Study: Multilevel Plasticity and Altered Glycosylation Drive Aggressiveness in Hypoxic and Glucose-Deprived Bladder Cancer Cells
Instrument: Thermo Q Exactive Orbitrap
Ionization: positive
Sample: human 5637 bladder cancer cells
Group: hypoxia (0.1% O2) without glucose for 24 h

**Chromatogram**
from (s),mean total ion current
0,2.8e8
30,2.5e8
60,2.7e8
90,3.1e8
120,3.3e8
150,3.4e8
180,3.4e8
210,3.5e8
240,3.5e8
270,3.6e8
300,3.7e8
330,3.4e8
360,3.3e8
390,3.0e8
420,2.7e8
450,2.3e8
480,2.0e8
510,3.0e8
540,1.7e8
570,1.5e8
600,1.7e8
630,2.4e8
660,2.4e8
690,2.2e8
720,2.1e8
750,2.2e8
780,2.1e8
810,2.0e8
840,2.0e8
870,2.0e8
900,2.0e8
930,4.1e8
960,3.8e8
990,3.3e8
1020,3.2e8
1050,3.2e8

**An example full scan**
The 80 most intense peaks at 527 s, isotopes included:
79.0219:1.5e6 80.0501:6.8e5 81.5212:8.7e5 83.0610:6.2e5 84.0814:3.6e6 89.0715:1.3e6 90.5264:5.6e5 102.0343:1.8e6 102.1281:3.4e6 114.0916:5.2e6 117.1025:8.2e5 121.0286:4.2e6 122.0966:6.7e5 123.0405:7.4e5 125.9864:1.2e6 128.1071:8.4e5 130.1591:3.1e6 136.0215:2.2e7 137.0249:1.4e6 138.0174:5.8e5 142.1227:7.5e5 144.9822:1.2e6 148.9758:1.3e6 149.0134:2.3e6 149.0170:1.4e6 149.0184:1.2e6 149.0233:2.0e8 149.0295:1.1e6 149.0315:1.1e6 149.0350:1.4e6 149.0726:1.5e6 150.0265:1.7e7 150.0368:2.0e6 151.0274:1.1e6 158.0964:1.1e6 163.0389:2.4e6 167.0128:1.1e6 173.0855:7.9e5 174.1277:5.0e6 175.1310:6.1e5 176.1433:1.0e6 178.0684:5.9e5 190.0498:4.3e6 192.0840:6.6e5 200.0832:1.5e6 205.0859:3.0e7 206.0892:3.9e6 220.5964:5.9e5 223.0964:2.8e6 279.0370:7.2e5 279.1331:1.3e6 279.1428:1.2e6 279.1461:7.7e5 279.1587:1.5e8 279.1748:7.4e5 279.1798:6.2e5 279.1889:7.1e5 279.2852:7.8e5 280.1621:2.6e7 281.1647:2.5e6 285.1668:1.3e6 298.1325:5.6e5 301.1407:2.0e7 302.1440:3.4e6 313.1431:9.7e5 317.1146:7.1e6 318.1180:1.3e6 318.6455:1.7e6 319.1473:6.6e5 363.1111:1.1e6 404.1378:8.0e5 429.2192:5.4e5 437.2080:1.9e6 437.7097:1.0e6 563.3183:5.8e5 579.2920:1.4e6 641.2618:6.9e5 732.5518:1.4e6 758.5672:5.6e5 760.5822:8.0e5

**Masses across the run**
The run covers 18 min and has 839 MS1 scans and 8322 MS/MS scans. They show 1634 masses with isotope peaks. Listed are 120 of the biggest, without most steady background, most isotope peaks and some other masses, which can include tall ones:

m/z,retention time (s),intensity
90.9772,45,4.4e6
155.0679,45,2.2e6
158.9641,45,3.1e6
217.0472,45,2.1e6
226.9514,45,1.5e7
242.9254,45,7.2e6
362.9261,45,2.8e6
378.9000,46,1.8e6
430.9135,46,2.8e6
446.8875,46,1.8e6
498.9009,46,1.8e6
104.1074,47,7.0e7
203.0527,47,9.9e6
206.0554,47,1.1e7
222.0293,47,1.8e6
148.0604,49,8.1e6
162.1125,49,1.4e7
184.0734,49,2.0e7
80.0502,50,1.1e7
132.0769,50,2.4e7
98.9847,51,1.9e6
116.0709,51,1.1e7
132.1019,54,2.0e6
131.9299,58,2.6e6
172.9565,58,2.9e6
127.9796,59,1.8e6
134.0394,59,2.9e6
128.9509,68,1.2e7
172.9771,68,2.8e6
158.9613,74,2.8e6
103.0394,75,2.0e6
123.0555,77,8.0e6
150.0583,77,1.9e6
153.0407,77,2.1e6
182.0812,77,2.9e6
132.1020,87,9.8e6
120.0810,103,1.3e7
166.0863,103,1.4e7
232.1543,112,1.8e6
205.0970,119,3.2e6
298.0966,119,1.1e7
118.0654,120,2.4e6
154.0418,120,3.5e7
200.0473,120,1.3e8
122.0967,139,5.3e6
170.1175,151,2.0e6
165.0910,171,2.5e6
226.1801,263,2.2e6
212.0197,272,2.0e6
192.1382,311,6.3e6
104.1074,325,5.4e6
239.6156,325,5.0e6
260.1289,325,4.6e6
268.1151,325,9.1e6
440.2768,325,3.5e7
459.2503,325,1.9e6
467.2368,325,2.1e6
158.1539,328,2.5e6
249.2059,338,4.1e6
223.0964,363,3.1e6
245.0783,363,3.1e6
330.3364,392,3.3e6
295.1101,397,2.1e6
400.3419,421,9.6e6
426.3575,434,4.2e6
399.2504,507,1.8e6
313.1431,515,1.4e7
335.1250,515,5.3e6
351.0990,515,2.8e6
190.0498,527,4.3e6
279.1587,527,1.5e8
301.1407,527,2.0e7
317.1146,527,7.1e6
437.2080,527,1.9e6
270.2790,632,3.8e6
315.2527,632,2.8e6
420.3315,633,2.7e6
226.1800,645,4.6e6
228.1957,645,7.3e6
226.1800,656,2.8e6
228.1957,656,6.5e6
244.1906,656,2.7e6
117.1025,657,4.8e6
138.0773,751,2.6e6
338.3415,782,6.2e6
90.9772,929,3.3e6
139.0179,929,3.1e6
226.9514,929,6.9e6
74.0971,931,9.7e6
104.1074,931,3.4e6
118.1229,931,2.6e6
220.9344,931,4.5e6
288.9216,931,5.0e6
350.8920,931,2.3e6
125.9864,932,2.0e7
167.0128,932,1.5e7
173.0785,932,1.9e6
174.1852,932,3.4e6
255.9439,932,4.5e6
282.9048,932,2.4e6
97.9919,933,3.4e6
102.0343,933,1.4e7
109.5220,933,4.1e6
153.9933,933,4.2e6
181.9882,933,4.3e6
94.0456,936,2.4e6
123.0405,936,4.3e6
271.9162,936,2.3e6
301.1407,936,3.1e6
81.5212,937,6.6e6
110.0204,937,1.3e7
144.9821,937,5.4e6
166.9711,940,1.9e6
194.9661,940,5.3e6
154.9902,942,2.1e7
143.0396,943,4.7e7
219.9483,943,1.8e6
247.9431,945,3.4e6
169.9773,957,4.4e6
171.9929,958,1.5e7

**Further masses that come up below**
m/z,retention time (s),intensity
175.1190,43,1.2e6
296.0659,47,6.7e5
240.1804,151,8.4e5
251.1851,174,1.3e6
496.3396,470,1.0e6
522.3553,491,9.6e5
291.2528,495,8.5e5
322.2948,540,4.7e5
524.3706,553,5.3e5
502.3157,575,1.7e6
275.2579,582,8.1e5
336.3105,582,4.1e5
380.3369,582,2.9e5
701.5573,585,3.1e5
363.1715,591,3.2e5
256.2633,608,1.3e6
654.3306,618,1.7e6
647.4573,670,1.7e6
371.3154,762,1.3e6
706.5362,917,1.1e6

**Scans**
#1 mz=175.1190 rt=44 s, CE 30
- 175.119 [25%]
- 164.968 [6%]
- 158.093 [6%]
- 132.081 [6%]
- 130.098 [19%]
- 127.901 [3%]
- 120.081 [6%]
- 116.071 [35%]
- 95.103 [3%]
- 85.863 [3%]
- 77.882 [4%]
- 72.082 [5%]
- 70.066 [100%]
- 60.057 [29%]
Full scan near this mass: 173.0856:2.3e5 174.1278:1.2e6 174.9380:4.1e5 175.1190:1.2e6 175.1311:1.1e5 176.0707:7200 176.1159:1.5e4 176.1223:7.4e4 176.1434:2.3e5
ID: [M+H]+, C6H14N4O2, N=C(N)NCCCC(N)C(=O)O, Arginine [level 2] Stereochemistry is not determined. Compound class: Organic acids and derivatives > Carboxylic acids and derivatives.
Assigned peaks: m/z 70.066 C4H8N+ | m/z 72.082 C4H10N+ | m/z 116.071 C5H10NO2+ from *CCCC(N)C(=O)O | m/z 130.098 C5H12N3O+ (loss of CH3NO) | m/z 158.093 C6H12N3O2+ (loss of NH3) | m/z 175.119 C6H15N4O2+ precursor

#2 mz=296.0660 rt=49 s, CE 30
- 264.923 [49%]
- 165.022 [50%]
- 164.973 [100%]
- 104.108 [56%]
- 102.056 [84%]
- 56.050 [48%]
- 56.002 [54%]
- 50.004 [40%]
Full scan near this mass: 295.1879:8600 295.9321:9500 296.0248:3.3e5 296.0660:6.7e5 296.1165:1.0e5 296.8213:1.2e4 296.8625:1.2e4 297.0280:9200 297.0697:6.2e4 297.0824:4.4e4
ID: [M+K]+ of C8H20NO6P; best candidate, uncertain: Glycero-3-phosphocholine, C[N+](C)(C)CCOP(=O)([O-])OCC(O)CO.
Assigned peaks: m/z 56.050 C3H6N+ | m/z 102.056 C4H8NO2+ | m/z 104.108 C5H14NO+ | m/z 164.973 C2H7KO4P+

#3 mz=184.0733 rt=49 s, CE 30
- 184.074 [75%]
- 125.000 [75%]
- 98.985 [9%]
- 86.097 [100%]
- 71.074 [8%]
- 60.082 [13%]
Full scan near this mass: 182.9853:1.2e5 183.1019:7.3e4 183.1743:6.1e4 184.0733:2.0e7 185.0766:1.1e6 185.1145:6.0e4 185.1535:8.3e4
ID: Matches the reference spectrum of Phosphocholine. Formula C5H15NO4P, ion [M]+, structure C[N+](C)(C)CCOP(=O)(O)O. (Organic nitrogen compounds > Organonitrogen compounds).
Assigned peaks: m/z 60.082 C3H10N+ protonated trimethylamine | m/z 86.097 C5H12N+ (loss of H3PO4) | m/z 98.985 H4O4P+ (loss of C5H11N) | m/z 125.000 C2H6O4P+ (loss of C3H9N) | m/z 184.074 C5H15NO4P+ precursor

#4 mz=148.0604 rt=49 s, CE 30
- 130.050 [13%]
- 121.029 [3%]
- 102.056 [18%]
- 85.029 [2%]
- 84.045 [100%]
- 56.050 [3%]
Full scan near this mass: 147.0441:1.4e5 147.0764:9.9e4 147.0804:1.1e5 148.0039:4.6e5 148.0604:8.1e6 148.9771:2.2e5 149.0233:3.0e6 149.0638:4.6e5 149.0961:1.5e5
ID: Level 2: glutamic acid | C5H9NO4 | [M+H]+ | NC(CCC(=O)O)C(=O)O. Class: Carboxylic acids and derivatives.
Assigned peaks: m/z 56.050 C3H6N+ (loss of C2H4O4) | m/z 84.045 C4H6NO+ (loss of CH2O2 + H2O) | m/z 85.029 C4H5O2+ (loss of CH5NO2) | m/z 102.056 C4H8NO2+ (loss of CH2O2) | m/z 130.050 C5H8NO3+ (loss of H2O)

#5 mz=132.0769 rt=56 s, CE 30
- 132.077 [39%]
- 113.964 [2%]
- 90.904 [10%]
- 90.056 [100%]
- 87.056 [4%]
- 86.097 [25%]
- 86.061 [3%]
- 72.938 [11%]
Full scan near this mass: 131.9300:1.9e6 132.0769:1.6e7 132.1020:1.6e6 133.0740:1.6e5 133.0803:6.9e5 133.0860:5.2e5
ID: [M+H]+ of C4H9N3O2, probably Creatine, CN(CC(=O)O)C(=N)N. Likely class: Carboxylic acids and derivatives.
Possible structures for C4H9N3O2 [M+H]+ (probability): Creatine, CN(CC(=O)O)C(=N)N: 0.87 | other: 0.13
Assigned peaks: m/z 90.056 C3H8NO2+ (loss of CH2N2) | m/z 132.077 C4H10N3O2+ precursor

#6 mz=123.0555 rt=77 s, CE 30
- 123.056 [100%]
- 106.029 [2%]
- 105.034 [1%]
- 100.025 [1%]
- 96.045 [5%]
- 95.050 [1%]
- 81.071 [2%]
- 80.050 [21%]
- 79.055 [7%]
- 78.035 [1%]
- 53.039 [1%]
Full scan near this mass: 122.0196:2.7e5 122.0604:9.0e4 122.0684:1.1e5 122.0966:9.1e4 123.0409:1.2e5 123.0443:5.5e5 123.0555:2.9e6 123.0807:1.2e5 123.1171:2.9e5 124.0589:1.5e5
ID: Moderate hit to Nicotinamide, NC(=O)c1cccnc1; C6H6N2O as [M+H]+. The formula is firmer than the structure. Could also be Isonicotinamide (NC(=O)c1ccncc1). Class: Pyridines and derivatives.
Assigned peaks: m/z 53.039 C4H5+ (loss of C2H2N2O) | m/z 78.035 C5H4N+ (loss of CH3NO) | m/z 80.050 C5H6N+ (loss of HNCO) | m/z 96.045 C5H6NO+ (loss of HCN) | m/z 106.029 C6H4NO+ (loss of NH3) | m/z 123.056 C6H7N2O+ precursor

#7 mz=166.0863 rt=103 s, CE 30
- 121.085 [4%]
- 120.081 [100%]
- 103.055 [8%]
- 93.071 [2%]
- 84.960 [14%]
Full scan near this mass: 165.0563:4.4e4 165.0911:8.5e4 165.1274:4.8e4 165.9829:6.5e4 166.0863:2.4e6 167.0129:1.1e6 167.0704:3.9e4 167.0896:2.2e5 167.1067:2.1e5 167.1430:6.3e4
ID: Phenylalanine, C9H11NO2, [M+H]+, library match (level 2). SMILES c1cccc(CC(N)C(=O)O)c1. (Organic acids and derivatives > Carboxylic acids and derivatives).
Assigned peaks: m/z 93.071 C7H9+ (loss of C2H3NO2) | m/z 103.055 C8H7+ (loss of CH5NO2) | m/z 120.081 C8H10N+ (loss of CH2O2)

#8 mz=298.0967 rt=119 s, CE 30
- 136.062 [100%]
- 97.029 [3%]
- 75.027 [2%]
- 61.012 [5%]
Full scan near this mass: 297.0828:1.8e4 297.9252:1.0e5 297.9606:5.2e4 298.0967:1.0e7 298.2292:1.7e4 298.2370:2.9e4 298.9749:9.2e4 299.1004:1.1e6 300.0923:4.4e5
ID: 5'-methylthioadenosine, CSCC1OC(n2cnc3c(N)ncnc32)C(O)C1O; C11H15N5O3S, [M+H]+. No standard was run. Likely class: 5'-deoxyribonucleosides.
Possible structures for C11H15N5O3S [M+H]+ (probability): 5'-methylthioadenosine, CSCC1OC(n2cnc3c(N)ncnc32)C(O)C1O: 0.96 | other: 0.04
Assigned peaks: m/z 61.012 C2H5S+ | m/z 136.062 C5H6N5+ protonated adenine

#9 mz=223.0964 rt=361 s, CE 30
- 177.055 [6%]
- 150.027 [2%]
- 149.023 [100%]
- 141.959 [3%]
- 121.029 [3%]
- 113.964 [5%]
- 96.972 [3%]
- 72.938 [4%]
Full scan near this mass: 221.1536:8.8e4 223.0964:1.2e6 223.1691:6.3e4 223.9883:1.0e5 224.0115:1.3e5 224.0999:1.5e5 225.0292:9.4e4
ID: Diethyl phthalate, CCOC(=O)c1ccccc1C(=O)OCC; C12H14O4, [M+H]+. No standard was run. Likely class: Benzene and substituted derivatives.
Possible structures for C12H14O4 [M+H]+ (probability): Diethyl phthalate, CCOC(=O)c1ccccc1C(=O)OCC: 0.93 | other: 0.07
Assigned peaks: m/z 149.023 C8H5O3+ (loss of C4H10O) | m/z 177.055 C10H9O3+ (loss of C2H6O)

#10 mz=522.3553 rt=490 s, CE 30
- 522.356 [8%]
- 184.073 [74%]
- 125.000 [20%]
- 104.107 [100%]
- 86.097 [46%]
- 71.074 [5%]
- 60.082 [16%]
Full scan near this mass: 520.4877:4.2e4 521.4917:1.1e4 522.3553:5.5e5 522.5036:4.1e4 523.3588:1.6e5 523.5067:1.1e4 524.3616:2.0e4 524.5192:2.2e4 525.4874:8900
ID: LPC 18:1, C26H52NO7P, [M+H]+; lysophosphatidylcholine by its class-specific fragments.
Assigned peaks: m/z 60.082 C3H10N+ | m/z 86.097 C5H12N+ | m/z 104.107 C5H14NO+ | m/z 125.000 C2H6O4P+ | m/z 184.073 C5H15NO4P+ | m/z 522.356 C26H53NO7P+ precursor

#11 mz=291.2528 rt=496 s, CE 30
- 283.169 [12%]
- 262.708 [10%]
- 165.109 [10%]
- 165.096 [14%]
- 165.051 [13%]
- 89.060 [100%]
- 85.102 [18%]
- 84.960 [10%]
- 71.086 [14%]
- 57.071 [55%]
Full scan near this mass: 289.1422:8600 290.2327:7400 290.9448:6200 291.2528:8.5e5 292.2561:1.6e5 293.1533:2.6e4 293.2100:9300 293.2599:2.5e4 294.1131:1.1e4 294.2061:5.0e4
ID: [M+H]+ of C16H34O4; a weak lead is 2-[2-(2-decoxyethoxy)ethoxy]ethanol, CCCCCCCCCCOCCOCCOCCO or something close to it. Likely class: Organooxygen compounds.
Assigned peaks: m/z 57.071 C4H9+ | m/z 71.086 C5H11+ | m/z 85.102 C6H13+

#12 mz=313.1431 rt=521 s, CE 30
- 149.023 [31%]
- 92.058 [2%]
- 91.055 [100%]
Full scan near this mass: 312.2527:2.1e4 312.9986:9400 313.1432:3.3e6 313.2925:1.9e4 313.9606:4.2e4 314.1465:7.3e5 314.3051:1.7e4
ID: Benzyl butyl phthalate, CCCCOC(=O)c1ccccc1C(=O)OCc1ccccc1 or a close isomer (C19H20O4, [M+H]+). Likely class: Benzene and substituted derivatives.
Assigned peaks: m/z 91.055 C7H7+ | m/z 149.023 C8H5O3+

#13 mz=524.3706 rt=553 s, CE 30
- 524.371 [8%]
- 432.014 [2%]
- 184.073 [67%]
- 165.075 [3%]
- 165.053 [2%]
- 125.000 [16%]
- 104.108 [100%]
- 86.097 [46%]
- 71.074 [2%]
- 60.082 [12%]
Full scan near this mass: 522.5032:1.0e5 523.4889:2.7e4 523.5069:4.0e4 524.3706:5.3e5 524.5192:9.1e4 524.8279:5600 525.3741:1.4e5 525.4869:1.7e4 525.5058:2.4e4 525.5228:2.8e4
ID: lysophosphatidylcholine; LPC 18:0; C26H54NO7P; [M+H]+. Branching and the place of the chain on the backbone are not determined.
Assigned peaks: m/z 60.082 C3H10N+ | m/z 86.097 C5H12N+ | m/z 104.108 C5H14NO+ | m/z 125.000 C2H6O4P+ | m/z 184.073 C5H15NO4P+ | m/z 524.371 C26H55NO7P+ precursor

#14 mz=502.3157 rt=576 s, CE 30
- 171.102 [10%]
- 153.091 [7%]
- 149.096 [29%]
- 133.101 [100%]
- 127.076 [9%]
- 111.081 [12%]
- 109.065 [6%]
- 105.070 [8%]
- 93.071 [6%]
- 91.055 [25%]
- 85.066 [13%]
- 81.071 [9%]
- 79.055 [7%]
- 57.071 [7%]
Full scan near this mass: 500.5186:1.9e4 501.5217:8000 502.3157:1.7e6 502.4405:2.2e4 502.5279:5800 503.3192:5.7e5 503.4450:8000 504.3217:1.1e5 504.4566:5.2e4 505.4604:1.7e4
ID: C29H40O6, [M+NH4]+: c1(C2OC(CCC)C3OC(c4ccc(CCC)cc4)OC(C(O)CO)C3O2)ccc(CCC)cc1 or an isomer (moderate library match). Compound class: Benzenoids / Benzene and substituted derivatives.
Assigned peaks: m/z 79.055 C6H7+ | m/z 85.066 C5H9O+ | m/z 91.055 C7H7+ | m/z 105.070 C8H9+ | m/z 109.065 C7H9O+ | m/z 133.101 C10H13+ | m/z 149.096 C10H13O+ | m/z 153.091 C9H13O2+ | m/z 171.102 C9H15O3+

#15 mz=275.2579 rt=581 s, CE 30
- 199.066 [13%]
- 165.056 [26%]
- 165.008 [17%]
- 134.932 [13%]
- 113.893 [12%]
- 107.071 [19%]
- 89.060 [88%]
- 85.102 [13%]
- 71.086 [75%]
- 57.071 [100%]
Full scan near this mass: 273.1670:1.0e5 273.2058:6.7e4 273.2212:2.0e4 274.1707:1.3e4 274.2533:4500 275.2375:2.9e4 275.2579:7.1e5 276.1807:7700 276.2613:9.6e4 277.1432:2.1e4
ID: [M+H]+ of C16H34O3; probably 2-(2-dodecoxyethoxy)ethanol, CCCCCCCCCCCCOCCOCCO or a near isomer. Likely class: Organooxygen compounds.
Assigned peaks: m/z 57.071 C4H9+ | m/z 71.086 C5H11+ | m/z 85.102 C6H13+ | m/z 107.071 C4H11O3+

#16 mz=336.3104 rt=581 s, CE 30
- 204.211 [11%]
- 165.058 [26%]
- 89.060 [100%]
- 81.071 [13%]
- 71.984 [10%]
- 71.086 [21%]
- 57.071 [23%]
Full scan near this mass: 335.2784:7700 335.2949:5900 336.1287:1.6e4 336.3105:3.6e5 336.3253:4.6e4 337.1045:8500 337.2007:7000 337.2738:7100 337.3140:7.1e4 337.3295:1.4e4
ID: [M+NH4]+ of C18H38O4; probably Triethylene Glycol Monododecyl Ether, CCCCCCCCCCCCOCCOCCOCCO or a near isomer.
Assigned peaks: m/z 57.071 C4H9+ | m/z 71.086 C5H11+ | m/z 81.071 C6H9+

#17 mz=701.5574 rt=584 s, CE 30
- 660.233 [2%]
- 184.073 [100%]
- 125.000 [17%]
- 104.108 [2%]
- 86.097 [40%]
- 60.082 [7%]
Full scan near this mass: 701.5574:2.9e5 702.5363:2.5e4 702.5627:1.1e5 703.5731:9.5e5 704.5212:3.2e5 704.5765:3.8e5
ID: sphingomyelin; SM 34:2;O2; C39H77N2O6P; [M+H]+.
Assigned peaks: m/z 60.082 C3H10N+ | m/z 86.097 C5H12N+ | m/z 125.000 C2H6O4P+ | m/z 184.073 C5H15NO4P+

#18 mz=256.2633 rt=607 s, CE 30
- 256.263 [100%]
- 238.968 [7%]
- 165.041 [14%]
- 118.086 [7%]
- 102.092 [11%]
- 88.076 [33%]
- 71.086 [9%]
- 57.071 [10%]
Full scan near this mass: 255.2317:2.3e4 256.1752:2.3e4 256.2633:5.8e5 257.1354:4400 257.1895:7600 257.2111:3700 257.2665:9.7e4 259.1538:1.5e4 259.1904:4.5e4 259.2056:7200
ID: [M+H]+ of C16H33NO; a weak lead is 4-Dodecylmorpholine, CCCCCCCCCCCCN1CCOCC1 or something close to it.
Assigned peaks: m/z 57.071 C4H9+ | m/z 71.086 C5H11+ | m/z 88.076 C4H10NO+ | m/z 102.092 C5H12NO+ | m/z 256.263 C16H34NO+ precursor

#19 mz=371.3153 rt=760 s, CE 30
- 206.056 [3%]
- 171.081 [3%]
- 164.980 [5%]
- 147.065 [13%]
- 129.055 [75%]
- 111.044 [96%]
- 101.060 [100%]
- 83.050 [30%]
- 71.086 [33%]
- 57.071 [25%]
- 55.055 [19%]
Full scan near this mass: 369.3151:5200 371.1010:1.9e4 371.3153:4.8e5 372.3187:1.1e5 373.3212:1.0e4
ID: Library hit: Di(2-ethylhexyl) adipate; C22H42O4; [M+H]+; CCCCC(CC)COC(=O)CCCCC(=O)OCC(CC)CCCC. A positional isomer or stereoisomer could give the same spectrum. Compound class: Fatty Acyls.
Assigned peaks: m/z 55.055 C4H7+ | m/z 57.071 C4H9+ from *CCCC | m/z 71.086 C5H11+ | m/z 83.050 C5H7O+ | m/z 101.060 C5H9O2+ | m/z 111.044 C6H7O2+ | m/z 129.055 C6H9O3+ | m/z 147.065 C6H11O4+

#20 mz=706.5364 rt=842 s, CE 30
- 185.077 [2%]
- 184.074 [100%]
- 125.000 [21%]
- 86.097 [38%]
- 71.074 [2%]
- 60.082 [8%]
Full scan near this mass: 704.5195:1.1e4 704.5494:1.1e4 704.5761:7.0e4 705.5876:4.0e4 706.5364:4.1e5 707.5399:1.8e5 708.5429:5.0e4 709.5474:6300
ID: phosphatidylcholine; PC 30:0; C38H76NO8P; [M+H]+.
Assigned peaks: m/z 60.082 C3H10N+ | m/z 86.097 C5H12N+ | m/z 125.000 C2H6O4P+ | m/z 184.074 C5H15NO4P+

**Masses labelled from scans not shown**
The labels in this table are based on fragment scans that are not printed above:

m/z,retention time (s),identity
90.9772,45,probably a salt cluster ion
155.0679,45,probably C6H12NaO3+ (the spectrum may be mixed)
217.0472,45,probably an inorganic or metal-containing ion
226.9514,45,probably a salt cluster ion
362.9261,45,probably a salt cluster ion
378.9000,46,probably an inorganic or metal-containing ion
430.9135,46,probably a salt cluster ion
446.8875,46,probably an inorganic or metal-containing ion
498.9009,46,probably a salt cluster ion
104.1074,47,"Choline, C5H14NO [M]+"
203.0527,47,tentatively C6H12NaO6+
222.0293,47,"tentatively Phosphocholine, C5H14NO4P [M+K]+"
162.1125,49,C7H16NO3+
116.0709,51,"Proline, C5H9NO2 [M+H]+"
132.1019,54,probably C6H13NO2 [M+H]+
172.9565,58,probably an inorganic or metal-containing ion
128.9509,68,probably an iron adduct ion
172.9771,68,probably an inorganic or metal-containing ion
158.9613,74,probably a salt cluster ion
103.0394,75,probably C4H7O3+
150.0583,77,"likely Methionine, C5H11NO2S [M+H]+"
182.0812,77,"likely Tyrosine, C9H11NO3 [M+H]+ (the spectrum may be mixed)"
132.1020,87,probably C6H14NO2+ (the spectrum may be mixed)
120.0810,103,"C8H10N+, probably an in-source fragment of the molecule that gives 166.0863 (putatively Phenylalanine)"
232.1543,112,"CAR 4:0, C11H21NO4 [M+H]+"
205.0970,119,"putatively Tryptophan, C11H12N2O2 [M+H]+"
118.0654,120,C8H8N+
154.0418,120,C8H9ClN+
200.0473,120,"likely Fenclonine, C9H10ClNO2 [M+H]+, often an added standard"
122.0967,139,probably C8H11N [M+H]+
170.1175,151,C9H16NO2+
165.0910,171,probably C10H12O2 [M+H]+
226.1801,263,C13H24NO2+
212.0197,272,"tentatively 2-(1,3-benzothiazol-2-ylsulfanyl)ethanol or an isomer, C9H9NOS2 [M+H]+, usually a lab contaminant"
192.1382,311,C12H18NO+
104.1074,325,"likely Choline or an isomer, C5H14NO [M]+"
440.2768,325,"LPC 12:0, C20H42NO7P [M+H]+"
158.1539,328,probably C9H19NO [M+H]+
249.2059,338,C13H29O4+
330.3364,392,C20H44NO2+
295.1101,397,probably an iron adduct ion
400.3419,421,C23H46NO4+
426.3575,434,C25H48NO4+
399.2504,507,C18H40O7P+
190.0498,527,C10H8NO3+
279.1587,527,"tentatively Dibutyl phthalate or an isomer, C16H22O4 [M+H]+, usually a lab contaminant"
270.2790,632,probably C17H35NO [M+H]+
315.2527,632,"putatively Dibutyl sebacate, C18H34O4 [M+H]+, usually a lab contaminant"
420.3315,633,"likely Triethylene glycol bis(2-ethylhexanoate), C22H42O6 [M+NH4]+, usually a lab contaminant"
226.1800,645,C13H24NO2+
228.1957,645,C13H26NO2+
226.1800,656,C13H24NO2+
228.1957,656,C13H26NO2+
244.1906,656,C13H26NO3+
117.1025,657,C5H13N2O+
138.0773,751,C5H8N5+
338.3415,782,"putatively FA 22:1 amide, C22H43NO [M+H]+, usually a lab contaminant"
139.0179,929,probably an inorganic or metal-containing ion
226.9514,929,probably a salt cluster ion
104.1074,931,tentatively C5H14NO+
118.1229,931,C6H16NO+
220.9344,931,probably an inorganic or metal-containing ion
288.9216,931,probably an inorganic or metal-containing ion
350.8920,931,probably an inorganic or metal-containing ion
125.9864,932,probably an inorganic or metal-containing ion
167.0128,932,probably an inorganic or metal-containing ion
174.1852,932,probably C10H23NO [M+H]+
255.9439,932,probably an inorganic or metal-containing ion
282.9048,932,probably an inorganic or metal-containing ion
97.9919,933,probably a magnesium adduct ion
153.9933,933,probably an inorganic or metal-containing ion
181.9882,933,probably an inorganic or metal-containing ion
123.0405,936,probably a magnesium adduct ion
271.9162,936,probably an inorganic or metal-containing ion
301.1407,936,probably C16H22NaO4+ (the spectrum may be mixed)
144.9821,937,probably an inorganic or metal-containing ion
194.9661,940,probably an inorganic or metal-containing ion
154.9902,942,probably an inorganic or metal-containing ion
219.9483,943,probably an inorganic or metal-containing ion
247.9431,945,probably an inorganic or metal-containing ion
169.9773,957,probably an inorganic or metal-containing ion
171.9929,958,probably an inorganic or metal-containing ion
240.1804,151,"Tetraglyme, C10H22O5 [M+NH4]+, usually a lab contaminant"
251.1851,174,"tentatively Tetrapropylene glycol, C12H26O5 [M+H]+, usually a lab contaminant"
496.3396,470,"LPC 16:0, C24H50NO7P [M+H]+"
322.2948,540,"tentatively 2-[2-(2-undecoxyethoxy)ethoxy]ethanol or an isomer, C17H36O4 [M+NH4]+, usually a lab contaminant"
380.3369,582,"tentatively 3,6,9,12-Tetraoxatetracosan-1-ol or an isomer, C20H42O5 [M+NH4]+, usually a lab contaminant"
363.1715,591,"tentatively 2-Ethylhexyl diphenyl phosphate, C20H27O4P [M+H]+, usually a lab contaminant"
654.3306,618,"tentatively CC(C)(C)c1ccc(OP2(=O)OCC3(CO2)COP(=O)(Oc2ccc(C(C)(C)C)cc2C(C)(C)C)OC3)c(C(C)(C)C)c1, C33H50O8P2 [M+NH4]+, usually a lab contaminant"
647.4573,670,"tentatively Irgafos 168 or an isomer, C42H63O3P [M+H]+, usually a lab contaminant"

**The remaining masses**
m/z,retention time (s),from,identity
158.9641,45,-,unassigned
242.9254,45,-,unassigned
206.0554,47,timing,probably [M+Na]+ of the molecule that gives 222.0293 (tentatively Phosphocholine)
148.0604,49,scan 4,"putatively glutamic acid, C5H9NO4 [M+H]+"
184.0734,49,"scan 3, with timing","putatively Phosphocholine, C5H15NO4P [M]+, though it may just be [M+H]+ of the molecule that gives 222.0293 (tentatively Phosphocholine)"
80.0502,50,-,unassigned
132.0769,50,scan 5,"likely Creatine, C4H9N3O2 [M+H]+"
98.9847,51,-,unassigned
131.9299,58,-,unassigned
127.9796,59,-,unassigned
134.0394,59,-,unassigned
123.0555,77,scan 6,"tentatively Nicotinamide or an isomer, C6H6N2O [M+H]+"
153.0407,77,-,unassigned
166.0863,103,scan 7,"putatively Phenylalanine, C9H11NO2 [M+H]+"
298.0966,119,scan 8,"5'-methylthioadenosine, C11H15N5O3S [M+H]+"
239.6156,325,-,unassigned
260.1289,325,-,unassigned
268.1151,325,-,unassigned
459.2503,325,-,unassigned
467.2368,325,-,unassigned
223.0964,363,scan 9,"Diethyl phthalate, C12H14O4 [M+H]+, usually a lab contaminant"
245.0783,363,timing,"probably [M+Na]+ of the molecule that gives 223.0964 (Diethyl phthalate), usually a lab contaminant"
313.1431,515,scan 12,"Benzyl butyl phthalate or an isomer, C19H20O4 [M+H]+, usually a lab contaminant"
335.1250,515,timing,"probably [M+Na]+ of the molecule that gives 313.1431 (Benzyl butyl phthalate or an isomer), usually a lab contaminant"
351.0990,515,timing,"probably [M+K]+ of the molecule that gives 313.1431 (Benzyl butyl phthalate or an isomer), usually a lab contaminant"
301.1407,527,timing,"probably [M+Na]+ of the molecule that gives 279.1587 (tentatively Dibutyl phthalate or an isomer), usually a lab contaminant"
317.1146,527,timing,"probably [M+K]+ of the molecule that gives 279.1587 (tentatively Dibutyl phthalate or an isomer), usually a lab contaminant"
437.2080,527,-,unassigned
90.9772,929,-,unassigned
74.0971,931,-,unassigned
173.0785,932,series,"probably a PEG-type polymer or detergent, in a series with steps of C2H4O"
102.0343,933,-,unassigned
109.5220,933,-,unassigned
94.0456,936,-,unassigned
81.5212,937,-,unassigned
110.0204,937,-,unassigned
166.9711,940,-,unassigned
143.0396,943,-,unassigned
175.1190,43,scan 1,"putatively Arginine, C6H14N4O2 [M+H]+"
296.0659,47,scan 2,"tentatively Glycero-3-phosphocholine, C8H20NO6P [M+K]+"
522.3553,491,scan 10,"LPC 18:1, C26H52NO7P [M+H]+"
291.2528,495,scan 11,"tentatively 2-[2-(2-decoxyethoxy)ethoxy]ethanol or an isomer, C16H34O4 [M+H]+, usually a lab contaminant"
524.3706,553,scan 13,"LPC 18:0, C26H54NO7P [M+H]+"
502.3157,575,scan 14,"tentatively CCCc1ccc(C2OC(C(O)CO)C3OC(c4ccc(CCC)cc4)OC(CCC)C3O2)cc1 or an isomer, C29H40O6 [M+NH4]+"
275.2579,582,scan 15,"likely 2-(2-dodecoxyethoxy)ethanol or an isomer, C16H34O3 [M+H]+, usually a lab contaminant"
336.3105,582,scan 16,"likely Triethylene Glycol Monododecyl Ether or an isomer, C18H38O4 [M+NH4]+, usually a lab contaminant"
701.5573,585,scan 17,"SM 34:2;O2, C39H77N2O6P [M+H]+"
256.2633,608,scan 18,"tentatively 4-Dodecylmorpholine or an isomer, C16H33NO [M+H]+, usually a lab contaminant"
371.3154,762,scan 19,"putatively Di(2-ethylhexyl) adipate, C22H42O4 [M+H]+, usually a lab contaminant"
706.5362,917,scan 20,"PC 30:0, C38H76NO8P [M+H]+"

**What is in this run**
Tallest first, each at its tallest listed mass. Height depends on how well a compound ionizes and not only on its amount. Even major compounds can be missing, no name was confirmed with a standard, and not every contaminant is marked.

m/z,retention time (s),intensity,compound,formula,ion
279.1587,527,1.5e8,"tentatively Dibutyl phthalate or an isomer, usually a lab contaminant",C16H22O4,[M+H]+
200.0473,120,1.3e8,"likely Fenclonine, often an added standard",C9H10ClNO2,[M+H]+
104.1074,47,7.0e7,Choline,C5H14NO,[M]+
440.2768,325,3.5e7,LPC 12:0,C20H42NO7P,[M+H]+
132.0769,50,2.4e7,likely Creatine,C4H9N3O2,[M+H]+
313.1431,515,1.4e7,"Benzyl butyl phthalate or an isomer, usually a lab contaminant",C19H20O4,[M+H]+
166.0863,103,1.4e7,putatively Phenylalanine,C9H11NO2,[M+H]+
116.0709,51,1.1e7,Proline,C5H9NO2,[M+H]+
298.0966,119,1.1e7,5'-methylthioadenosine,C11H15N5O3S,[M+H]+
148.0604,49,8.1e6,putatively glutamic acid,C5H9NO4,[M+H]+
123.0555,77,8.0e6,tentatively Nicotinamide or an isomer,C6H6N2O,[M+H]+
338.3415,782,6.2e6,"putatively FA 22:1 amide, usually a lab contaminant",C22H43NO,[M+H]+
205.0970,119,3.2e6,putatively Tryptophan,C11H12N2O2,[M+H]+
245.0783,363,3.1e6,"Diethyl phthalate, usually a lab contaminant",C12H14O4,probably [M+Na]+
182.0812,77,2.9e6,likely Tyrosine (the spectrum may be mixed),C9H11NO3,[M+H]+
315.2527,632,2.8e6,"putatively Dibutyl sebacate, usually a lab contaminant",C18H34O4,[M+H]+
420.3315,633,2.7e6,"likely Triethylene glycol bis(2-ethylhexanoate), usually a lab contaminant",C22H42O6,[M+NH4]+
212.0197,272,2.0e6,"tentatively 2-(1,3-benzothiazol-2-ylsulfanyl)ethanol or an isomer, usually a lab contaminant",C9H9NOS2,[M+H]+
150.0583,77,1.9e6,likely Methionine,C5H11NO2S,[M+H]+
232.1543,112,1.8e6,CAR 4:0,C11H21NO4,[M+H]+
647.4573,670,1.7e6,"tentatively Irgafos 168 or an isomer, usually a lab contaminant",C42H63O3P,[M+H]+
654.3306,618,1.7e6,"tentatively CC(C)(C)c1ccc(OP2(=O)OCC3(CO2)COP(=O)(Oc2ccc(C(C)(C)C)cc2C(C)(C)C)OC3)c(C(C)(C)C)c1, usually a lab contaminant",C33H50O8P2,[M+NH4]+
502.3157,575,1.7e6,tentatively CCCc1ccc(C2OC(C(O)CO)C3OC(c4ccc(CCC)cc4)OC(CCC)C3O2)cc1 or an isomer,C29H40O6,[M+NH4]+
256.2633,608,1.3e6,"tentatively 4-Dodecylmorpholine or an isomer, usually a lab contaminant",C16H33NO,[M+H]+
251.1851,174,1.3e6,"tentatively Tetrapropylene glycol, usually a lab contaminant",C12H26O5,[M+H]+
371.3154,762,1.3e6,"putatively Di(2-ethylhexyl) adipate, usually a lab contaminant",C22H42O4,[M+H]+
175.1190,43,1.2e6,putatively Arginine,C6H14N4O2,[M+H]+
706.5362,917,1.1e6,PC 30:0,C38H76NO8P,[M+H]+
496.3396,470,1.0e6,LPC 16:0,C24H50NO7P,[M+H]+
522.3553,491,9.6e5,LPC 18:1,C26H52NO7P,[M+H]+
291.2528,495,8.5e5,"tentatively 2-[2-(2-decoxyethoxy)ethoxy]ethanol or an isomer, usually a lab contaminant",C16H34O4,[M+H]+
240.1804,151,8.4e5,"Tetraglyme, usually a lab contaminant",C10H22O5,[M+NH4]+
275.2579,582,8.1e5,"likely 2-(2-dodecoxyethoxy)ethanol or an isomer, usually a lab contaminant",C16H34O3,[M+H]+
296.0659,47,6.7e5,tentatively Glycero-3-phosphocholine,C8H20NO6P,[M+K]+
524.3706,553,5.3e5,LPC 18:0,C26H54NO7P,[M+H]+
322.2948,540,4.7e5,"tentatively 2-[2-(2-undecoxyethoxy)ethoxy]ethanol or an isomer, usually a lab contaminant",C17H36O4,[M+NH4]+
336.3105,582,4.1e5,"likely Triethylene Glycol Monododecyl Ether or an isomer, usually a lab contaminant",C18H38O4,[M+NH4]+
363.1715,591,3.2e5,"tentatively 2-Ethylhexyl diphenyl phosphate, usually a lab contaminant",C20H27O4P,[M+H]+
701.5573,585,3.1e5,SM 34:2;O2,C39H77N2O6P,[M+H]+
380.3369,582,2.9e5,"tentatively 3,6,9,12-Tetraoxatetracosan-1-ol or an isomer, usually a lab contaminant",C20H42O5,[M+NH4]+